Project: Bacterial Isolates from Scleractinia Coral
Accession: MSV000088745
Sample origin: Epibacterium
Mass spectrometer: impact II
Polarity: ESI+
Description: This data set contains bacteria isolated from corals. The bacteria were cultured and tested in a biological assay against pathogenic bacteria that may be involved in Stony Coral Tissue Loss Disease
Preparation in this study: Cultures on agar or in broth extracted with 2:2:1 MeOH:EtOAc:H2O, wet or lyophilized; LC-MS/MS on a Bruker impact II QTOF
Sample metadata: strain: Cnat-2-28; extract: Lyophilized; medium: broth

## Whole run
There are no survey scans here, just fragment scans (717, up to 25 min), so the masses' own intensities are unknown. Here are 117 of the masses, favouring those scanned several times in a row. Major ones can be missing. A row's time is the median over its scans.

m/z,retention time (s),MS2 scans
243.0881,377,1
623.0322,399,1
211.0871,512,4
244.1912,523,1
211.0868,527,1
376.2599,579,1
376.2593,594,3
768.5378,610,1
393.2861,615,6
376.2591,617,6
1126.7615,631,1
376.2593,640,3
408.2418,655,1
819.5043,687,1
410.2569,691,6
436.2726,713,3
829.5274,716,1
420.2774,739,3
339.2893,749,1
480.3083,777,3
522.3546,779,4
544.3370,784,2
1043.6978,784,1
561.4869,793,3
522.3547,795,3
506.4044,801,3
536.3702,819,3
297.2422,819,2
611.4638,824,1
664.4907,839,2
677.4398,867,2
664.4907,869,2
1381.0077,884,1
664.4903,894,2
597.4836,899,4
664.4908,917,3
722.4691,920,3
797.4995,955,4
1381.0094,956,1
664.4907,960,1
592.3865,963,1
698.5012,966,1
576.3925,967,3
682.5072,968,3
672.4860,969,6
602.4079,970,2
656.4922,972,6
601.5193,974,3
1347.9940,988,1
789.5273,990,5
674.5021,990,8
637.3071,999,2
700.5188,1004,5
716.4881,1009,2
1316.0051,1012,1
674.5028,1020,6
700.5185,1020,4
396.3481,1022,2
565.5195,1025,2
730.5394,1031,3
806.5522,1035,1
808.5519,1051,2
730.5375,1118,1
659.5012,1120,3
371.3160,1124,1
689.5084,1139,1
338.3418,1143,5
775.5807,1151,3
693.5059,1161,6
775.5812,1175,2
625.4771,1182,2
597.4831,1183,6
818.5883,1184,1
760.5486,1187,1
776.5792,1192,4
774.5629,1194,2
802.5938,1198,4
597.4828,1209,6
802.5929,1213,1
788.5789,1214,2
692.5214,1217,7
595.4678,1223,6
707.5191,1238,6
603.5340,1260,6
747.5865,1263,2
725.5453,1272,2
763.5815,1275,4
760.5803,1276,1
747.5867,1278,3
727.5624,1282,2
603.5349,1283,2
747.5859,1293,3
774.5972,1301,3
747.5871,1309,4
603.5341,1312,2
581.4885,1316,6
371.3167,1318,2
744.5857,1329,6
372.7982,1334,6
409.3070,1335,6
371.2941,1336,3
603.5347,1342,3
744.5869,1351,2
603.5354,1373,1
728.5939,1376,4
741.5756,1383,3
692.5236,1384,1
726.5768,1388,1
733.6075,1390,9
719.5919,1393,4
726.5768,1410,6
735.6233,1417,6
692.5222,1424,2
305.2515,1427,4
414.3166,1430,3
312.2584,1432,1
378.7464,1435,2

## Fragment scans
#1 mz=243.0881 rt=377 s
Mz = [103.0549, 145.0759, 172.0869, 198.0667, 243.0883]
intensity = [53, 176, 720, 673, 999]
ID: lumichrome, Cc1cc2nc3[nH]c(=O)[nH]c(=O)c3nc2cc1C; C12H10N4O2, [M+H]+. No standard was run. Class: Pteridines and derivatives.
Peaks:
103.0549 C8H7+
145.0759 C9H9N2+ loss of C3H2N2O2
172.0869 C10H10N3+ loss of C2HNO2
198.0667 C11H8N3O+ loss of CH3NO
243.0883 precursor
Candidates for C12H10N4O2 [M+H]+, with the chance of each:
lumichrome, Cc1cc2nc3[nH]c(=O)[nH]c(=O)c3nc2cc1C: 0.94
not listed: 0.06

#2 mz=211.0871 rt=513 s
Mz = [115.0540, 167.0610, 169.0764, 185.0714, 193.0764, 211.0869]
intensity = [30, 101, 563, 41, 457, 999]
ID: Likely 1-acetyl beta carboline, CC(=O)c1nccc2c1[nH]c1ccccc12 (C13H10N2O, [M+H]+).
Peaks:
115.0540 C9H7+ loss of C4H4N2O
167.0610 C11H7N2+ loss of C2H4O
169.0764 C11H9N2+ loss of C2H2O
185.0714 C11H9N2O+ loss of C2H2
193.0764 C13H9N2+ loss of H2O
211.0869 precursor
Candidates for C13H10N2O [M+H]+, with the chance of each:
1-acetyl beta carboline, CC(=O)c1nccc2c1[nH]c1ccccc12: 0.74
1-(3H-benzo[e]benzimidazol-2-yl)ethanone, CC(=O)c1nc2c(ccc3ccccc32)[nH]1: 0.05
not listed: 0.21

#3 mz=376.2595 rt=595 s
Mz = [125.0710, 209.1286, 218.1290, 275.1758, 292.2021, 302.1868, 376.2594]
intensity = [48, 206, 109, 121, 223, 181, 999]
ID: [M+H]+ of C21H33N3O3; best candidate, uncertain: CC(C)(C)C(=O)Nc1cc(NC(=O)C(C)(C)C)cc(NC(=O)C(C)(C)C)c1. Class: Benzene and substituted derivatives.
Peaks:
125.0710 C6H9N2O+
209.1286 C11H17N2O2+
218.1290 C12H16N3O+
275.1758 C16H23N2O2+
292.2021 C16H26N3O2+ loss of C5H8O
302.1868 C17H24N3O2+ loss of C4H10O
376.2594 precursor
Candidates for C21H33N3O3 [M+H]+, with the chance of each:
CC(C)(C)C(=O)Nc1cc(NC(=O)C(C)(C)C)cc(NC(=O)C(C)(C)C)c1: 0.68
not listed: 0.32

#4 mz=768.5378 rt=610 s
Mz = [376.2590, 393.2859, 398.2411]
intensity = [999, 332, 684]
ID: [2M+NH4]+ of C21H33N3O3; best candidate, uncertain: CC(C)(C)C(=O)Nc1cc(NC(=O)C(C)(C)C)cc(NC(=O)C(C)(C)C)c1. This ion alone may not settle the call.
Peaks:
376.2590 C21H34N3O3+
393.2859 C21H37N4O3+

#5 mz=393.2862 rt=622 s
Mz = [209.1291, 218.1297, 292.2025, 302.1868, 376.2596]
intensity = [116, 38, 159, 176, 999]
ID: [M+NH4]+ of C21H33N3O3; best candidate, uncertain: CC(C)(C)C(=O)Nc1cc(NC(=O)C(C)(C)C)cc(NC(=O)C(C)(C)C)c1. Class: Benzene and substituted derivatives.
Peaks:
209.1291 C11H17N2O2+
292.2025 C16H26N3O2+
302.1868 C19H26O3+•
376.2596 C21H34N3O3+ loss of NH3
Candidates for C21H33N3O3 [M+NH4]+, with the chance of each:
CC(C)(C)C(=O)Nc1cc(NC(=O)C(C)(C)C)cc(NC(=O)C(C)(C)C)c1: 0.65
N-[3,5-bis(2-methylbutanoylamino)phenyl]-2-methylbutanamide, CCC(C)C(=O)Nc1cc(NC(=O)C(C)CC)cc(NC(=O)C(C)CC)c1: 0.05
not listed: 0.30

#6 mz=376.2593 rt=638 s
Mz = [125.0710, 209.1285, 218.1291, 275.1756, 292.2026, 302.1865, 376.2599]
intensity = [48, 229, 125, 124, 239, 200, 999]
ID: [M+H]+ of C21H33N3O3; best candidate, uncertain: CC(C)(C)C(=O)Nc1cc(NC(=O)C(C)(C)C)cc(NC(=O)C(C)(C)C)c1. Class: Benzene and substituted derivatives.
Peaks:
125.0710 C6H9N2O+
209.1285 C11H17N2O2+
218.1291 C12H16N3O+
275.1756 C16H23N2O2+
292.2026 C16H26N3O2+ loss of C5H8O
302.1865 C17H24N3O2+ loss of C4H10O
376.2599 precursor
Candidates for C21H33N3O3 [M+H]+, with the chance of each:
CC(C)(C)C(=O)Nc1cc(NC(=O)C(C)(C)C)cc(NC(=O)C(C)(C)C)c1: 0.68
not listed: 0.32

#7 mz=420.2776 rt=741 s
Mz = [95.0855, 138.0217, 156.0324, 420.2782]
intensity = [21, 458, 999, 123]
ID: Ion C21H42NO5S+, likely [M+H]+ of C21H41NO5S; structure open. Class: Fatty Acyls.
Peaks:
138.0217 C3H8NO3S+
156.0324 C3H10NO4S+
420.2782 precursor
Candidates for C21H41NO5S [M+H]+, with the chance of each:
CCCCCCCCC=CCCCCCCCC(=O)NCC(O)CS(=O)(=O)O (in silico): 0.14
not listed: 0.86

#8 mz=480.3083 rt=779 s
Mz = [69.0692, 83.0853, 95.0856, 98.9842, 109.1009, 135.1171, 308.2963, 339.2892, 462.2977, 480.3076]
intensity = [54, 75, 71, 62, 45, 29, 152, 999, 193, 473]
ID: [M+H]+ of LPE 18:1, C23H46NO7P (rule-based lipid annotation).
Peaks:
69.0692 C5H9+
83.0853 C6H11+
95.0856 C7H11+
98.9842 H4O4P+
109.1009 C8H13+
308.2963 C20H38NO+
339.2892 C21H39O3+
462.2977 C23H45NO6P+ loss of H2O
480.3076 precursor

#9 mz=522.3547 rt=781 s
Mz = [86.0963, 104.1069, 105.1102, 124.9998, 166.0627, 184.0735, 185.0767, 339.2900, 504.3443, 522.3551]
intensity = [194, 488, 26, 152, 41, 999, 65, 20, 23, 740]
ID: lysophosphatidylcholine; LPC 18:1; C26H52NO7P; [M+H]+.
Peaks:
86.0963 C5H12N+
104.1069 C5H14NO+
124.9998 C2H6O4P+
166.0627 C5H13NO3P+
184.0735 C5H15NO4P+
522.3551 precursor

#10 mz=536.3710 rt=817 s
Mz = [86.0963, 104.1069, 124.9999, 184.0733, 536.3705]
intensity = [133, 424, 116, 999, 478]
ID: Ion C27H55NO7P+, likely [M+H]+ of C27H54NO7P; structure open. Class: Glycerophospholipids.
Peaks:
86.0963 C5H12N+
104.1069 C5H14NO+
124.9999 C2H6O4P+
184.0733 C5H15NO4P+
536.3705 precursor
Candidates for C27H54NO7P [M+H]+, with the chance of each:
CCCCCCC1CC1CCCCCCCCCC(=O)OCC(O)COP(=O)([O-])OCC[N+](C)(C)C: 0.13
not listed: 0.87

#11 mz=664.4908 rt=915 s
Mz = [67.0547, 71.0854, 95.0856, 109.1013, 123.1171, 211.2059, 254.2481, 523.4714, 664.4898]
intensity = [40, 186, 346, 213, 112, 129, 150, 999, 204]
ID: Fragments are those of a phosphatidylethanolamine. Mass fits PE 30:0, C35H70NO8P, as [M+H]+. Sum composition; the individual chains are not resolved.
Peaks:
67.0547 C5H7+
71.0854 C5H11+
95.0856 C7H11+
109.1013 C8H13+
123.1171 C9H15+
211.2059 C14H27O+
254.2481 C16H32NO+
523.4714 C33H63O4+
664.4898 precursor

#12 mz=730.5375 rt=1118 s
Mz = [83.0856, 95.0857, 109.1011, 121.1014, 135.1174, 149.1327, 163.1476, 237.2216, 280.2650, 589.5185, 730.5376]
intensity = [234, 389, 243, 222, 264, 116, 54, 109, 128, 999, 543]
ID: Level 3: PE 35:2 | C40H76NO8P | [M+H]+.
Peaks:
83.0856 C6H11+
95.0857 C7H11+
109.1011 C8H13+
121.1014 C9H13+
135.1174 C10H15+
149.1327 C11H17+
163.1476 C12H19+
237.2216 C16H29O+
589.5185 C38H69O4+
730.5376 precursor

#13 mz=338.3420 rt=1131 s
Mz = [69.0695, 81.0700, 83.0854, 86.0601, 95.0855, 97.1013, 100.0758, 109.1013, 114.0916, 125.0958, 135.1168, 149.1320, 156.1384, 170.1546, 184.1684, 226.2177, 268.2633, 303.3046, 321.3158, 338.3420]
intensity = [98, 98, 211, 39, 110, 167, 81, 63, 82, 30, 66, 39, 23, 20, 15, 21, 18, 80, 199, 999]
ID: Tentative: FA 22:1 amide (C22H43NO, [M+H]+). Double-bond position and branching are not determined. (fatty acid amide).
Peaks:
69.0695 C5H9+
81.0700 C6H9+
83.0854 C6H11+
95.0855 C7H11+
97.1013 C7H13+
100.0758 C5H10NO+
109.1013 C8H13+
114.0916 C6H12NO+
135.1168 C10H15+
149.1320 C11H17+
303.3046 C22H39+ loss of H2O + NH3
321.3158 C22H41O+ loss of NH3
338.3420 precursor

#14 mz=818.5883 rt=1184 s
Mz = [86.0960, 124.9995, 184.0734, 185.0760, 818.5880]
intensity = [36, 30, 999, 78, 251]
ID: Likely the lipid PC 36:2;O2 (C44H84NO10P, [M+H]+).
Peaks:
184.0734 C5H15NO4P+
818.5880 precursor

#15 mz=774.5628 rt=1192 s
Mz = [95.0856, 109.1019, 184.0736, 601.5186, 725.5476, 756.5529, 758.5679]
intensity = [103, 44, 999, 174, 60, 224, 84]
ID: Likely the lipid PC 34:2;O (C42H80NO9P, [M+H]+).
Peaks:
95.0856 C7H11+
109.1019 C8H13+
184.0736 C5H15NO4P+
601.5186 C39H69O4+
756.5529 C42H79NO8P+ loss of H2O

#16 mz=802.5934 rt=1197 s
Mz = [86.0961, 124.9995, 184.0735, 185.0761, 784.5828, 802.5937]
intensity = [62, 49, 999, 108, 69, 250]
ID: Lipid PC 36:2;O (C44H84NO9P, [M+H]+); chains and positions are not fixed.
Peaks:
86.0961 C5H12N+
124.9995 C2H6O4P+
184.0735 C5H15NO4P+
784.5828 C44H83NO8P+ loss of H2O
802.5937 precursor

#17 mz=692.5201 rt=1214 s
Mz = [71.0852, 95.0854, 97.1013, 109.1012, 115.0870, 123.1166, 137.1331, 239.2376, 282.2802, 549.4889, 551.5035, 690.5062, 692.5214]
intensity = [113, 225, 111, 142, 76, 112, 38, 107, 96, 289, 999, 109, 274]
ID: Lipid: PE 32:0 (C37H74NO8P, [M+H]+).
Peaks:
71.0852 C5H11+
95.0854 C7H11+
97.1013 C7H13+
109.1012 C8H13+
123.1166 C9H15+
239.2376 C16H31O+
282.2802 C18H36NO+
549.4889 C35H65O4+
551.5035 C35H67O4+
692.5214 precursor

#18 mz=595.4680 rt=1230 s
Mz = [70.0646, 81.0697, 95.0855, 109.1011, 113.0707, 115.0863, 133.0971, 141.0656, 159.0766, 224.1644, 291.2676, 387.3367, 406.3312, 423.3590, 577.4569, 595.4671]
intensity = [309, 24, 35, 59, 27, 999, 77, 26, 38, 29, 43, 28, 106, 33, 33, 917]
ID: Ion C34H63N2O6+, likely [M+H]+ of C34H62N2O6; structure open.
Peaks:
70.0646 C4H8N+
109.1011 C8H13+
115.0863 C5H11N2O+
133.0971 C5H13N2O2+
291.2676 C20H35O+
406.3312 C25H44NO3+
595.4671 precursor

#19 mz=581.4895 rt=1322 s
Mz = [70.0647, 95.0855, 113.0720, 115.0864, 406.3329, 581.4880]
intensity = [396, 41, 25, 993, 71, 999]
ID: Ion C34H65N2O5+, likely [M+H]+ of C34H64N2O5; structure open. Class: Carboxylic acids and derivatives.
Peaks:
70.0647 C4H8N+
95.0855 C7H11+
115.0864 C5H11N2O+
406.3329 C25H44NO3+
581.4880 precursor
Candidates for C34H64N2O5 [M+H]+, with the chance of each:
CCCCCC=CCCCCCCCC(=O)OC(CCCCCC)CCCCCCC(=O)NC(CCCN)C(=O)O: 0.07
CCCCCCCCCC=CC(CCCCCCC(=O)NC(CCCN)C(=O)O)OC(=O)CCCCCCCCC: 0.05
CCCCCCC=CCCCCCCCC(=O)OC(CCCCCC)CCCCCC(=O)NC(CCCN)C(=O)O: 0.03
CCCCC=CCCCCCCCC(=O)OC(CCCCCCC)CCCCCCC(=O)NC(CCCN)C(=O)O: 0.03
not listed: 0.82

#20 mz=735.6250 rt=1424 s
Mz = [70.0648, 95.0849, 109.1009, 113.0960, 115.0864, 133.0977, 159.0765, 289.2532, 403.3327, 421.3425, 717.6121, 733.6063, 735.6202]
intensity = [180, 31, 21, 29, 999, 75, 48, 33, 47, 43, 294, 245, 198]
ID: Ion C44H83N2O6+, likely [M+H]+ of C44H82N2O6; structure open.
Peaks:
70.0648 C4H8N+
115.0864 C5H11N2O+
133.0977 C5H13N2O2+
159.0765 C6H11N2O3+
403.3327 C25H43N2O2+
421.3425 C25H45N2O3+
717.6121 C44H81N2O5+ loss of H2O
735.6202 precursor

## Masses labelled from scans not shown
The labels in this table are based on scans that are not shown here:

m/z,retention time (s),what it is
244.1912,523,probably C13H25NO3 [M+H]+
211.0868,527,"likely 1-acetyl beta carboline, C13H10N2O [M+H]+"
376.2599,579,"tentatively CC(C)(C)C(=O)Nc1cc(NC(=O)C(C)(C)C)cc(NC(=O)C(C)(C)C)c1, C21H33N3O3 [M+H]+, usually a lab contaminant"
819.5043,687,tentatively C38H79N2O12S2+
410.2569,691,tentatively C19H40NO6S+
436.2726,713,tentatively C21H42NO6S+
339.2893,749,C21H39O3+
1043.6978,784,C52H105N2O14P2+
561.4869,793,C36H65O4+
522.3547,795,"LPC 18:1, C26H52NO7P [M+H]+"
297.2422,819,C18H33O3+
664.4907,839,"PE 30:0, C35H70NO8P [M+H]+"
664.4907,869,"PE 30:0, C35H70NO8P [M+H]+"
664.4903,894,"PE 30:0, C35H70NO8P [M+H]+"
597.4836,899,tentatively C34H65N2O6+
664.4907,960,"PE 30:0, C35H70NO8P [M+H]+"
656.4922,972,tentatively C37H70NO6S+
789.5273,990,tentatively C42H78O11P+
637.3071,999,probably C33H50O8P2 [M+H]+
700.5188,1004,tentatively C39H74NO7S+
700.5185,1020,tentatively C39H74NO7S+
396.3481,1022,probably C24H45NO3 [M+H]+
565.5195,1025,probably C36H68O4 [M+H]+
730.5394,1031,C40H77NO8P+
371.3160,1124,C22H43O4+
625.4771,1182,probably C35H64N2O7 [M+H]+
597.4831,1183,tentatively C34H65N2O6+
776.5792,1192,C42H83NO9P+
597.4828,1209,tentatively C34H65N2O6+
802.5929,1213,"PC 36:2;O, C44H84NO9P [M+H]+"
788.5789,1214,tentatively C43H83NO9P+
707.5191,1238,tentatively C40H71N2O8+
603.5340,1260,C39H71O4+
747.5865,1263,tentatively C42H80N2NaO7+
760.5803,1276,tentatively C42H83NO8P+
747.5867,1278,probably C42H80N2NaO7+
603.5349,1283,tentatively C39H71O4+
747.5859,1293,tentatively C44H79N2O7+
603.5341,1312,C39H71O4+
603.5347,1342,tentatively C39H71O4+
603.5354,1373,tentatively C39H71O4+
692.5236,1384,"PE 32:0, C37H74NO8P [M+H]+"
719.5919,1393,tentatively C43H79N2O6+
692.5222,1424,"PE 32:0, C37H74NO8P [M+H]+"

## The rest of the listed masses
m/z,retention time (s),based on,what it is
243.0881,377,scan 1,"lumichrome, C12H10N4O2 [M+H]+"
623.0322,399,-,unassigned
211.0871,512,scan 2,"likely 1-acetyl beta carboline, C13H10N2O [M+H]+"
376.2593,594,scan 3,"tentatively CC(C)(C)C(=O)Nc1cc(NC(=O)C(C)(C)C)cc(NC(=O)C(C)(C)C)c1, C21H33N3O3 [M+H]+, usually a lab contaminant"
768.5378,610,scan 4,"tentatively CC(C)(C)C(=O)Nc1cc(NC(=O)C(C)(C)C)cc(NC(=O)C(C)(C)C)c1, C21H33N3O3 [2M+NH4]+, usually a lab contaminant"
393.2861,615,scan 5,"tentatively CC(C)(C)C(=O)Nc1cc(NC(=O)C(C)(C)C)cc(NC(=O)C(C)(C)C)c1, C21H33N3O3 [M+NH4]+, usually a lab contaminant"
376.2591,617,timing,"probably [M+H]+ of the molecule that gives 393.2861 (C21H33N3O3), usually a lab contaminant"
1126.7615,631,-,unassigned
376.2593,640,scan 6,"tentatively CC(C)(C)C(=O)Nc1cc(NC(=O)C(C)(C)C)cc(NC(=O)C(C)(C)C)c1, C21H33N3O3 [M+H]+, usually a lab contaminant"
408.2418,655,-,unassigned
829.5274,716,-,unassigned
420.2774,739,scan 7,probably C21H41NO5S [M+H]+
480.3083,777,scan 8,"LPE 18:1, C23H46NO7P [M+H]+"
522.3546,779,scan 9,"LPC 18:1, C26H52NO7P [M+H]+"
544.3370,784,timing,probably [M+Na]+ of the molecule that gives 522.3546 (LPC 18:1)
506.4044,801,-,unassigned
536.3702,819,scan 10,probably C27H54NO7P [M+H]+
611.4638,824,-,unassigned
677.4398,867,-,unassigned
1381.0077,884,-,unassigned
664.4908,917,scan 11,"PE 30:0, C35H70NO8P [M+H]+"
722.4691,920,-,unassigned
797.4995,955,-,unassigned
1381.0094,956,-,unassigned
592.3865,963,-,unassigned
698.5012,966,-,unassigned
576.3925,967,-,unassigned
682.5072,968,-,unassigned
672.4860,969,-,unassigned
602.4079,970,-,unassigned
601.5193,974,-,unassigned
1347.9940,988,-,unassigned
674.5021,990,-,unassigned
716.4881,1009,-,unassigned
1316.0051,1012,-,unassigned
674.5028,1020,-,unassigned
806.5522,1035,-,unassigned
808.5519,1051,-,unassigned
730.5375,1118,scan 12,"PE 35:2, C40H76NO8P [M+H]+"
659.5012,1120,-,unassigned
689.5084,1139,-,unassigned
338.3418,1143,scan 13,"tentatively FA 22:1 amide or an isomer, C22H43NO [M+H]+, usually a lab contaminant"
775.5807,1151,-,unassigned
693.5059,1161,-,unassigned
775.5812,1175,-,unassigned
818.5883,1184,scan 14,"likely PC 36:2;O2, C44H84NO10P [M+H]+"
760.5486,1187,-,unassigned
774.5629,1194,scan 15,"likely PC 34:2;O, C42H80NO9P [M+H]+"
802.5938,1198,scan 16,"PC 36:2;O, C44H84NO9P [M+H]+"
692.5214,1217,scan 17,"PE 32:0, C37H74NO8P [M+H]+"
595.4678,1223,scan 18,probably C34H62N2O6 [M+H]+
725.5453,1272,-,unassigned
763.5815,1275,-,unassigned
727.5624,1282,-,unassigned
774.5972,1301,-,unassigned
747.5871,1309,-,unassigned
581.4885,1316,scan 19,probably C34H64N2O5 [M+H]+
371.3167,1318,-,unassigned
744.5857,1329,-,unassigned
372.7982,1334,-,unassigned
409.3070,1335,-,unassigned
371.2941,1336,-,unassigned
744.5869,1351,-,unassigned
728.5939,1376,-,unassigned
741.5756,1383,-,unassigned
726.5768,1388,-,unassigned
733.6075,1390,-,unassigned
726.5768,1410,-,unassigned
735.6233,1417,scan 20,probably C44H82N2O6 [M+H]+
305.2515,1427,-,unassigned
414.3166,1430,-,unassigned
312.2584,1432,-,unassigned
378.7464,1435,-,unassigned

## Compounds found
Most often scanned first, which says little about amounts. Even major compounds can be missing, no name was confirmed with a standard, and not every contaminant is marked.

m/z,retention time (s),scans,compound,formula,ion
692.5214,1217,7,PE 32:0,C37H74NO8P,[M+H]+
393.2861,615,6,"tentatively CC(C)(C)C(=O)Nc1cc(NC(=O)C(C)(C)C)cc(NC(=O)C(C)(C)C)c1, usually a lab contaminant",C21H33N3O3,[M+NH4]+
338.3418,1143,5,"tentatively FA 22:1 amide or an isomer, usually a lab contaminant",C22H43NO,[M+H]+
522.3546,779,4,LPC 18:1,C26H52NO7P,[M+H]+
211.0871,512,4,likely 1-acetyl beta carboline,C13H10N2O,[M+H]+
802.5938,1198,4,PC 36:2;O,C44H84NO9P,[M+H]+
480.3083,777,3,LPE 18:1,C23H46NO7P,[M+H]+
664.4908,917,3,PE 30:0,C35H70NO8P,[M+H]+
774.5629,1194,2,likely PC 34:2;O,C42H80NO9P,[M+H]+
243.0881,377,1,lumichrome,C12H10N4O2,[M+H]+
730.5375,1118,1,PE 35:2,C40H76NO8P,[M+H]+
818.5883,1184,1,likely PC 36:2;O2,C44H84NO10P,[M+H]+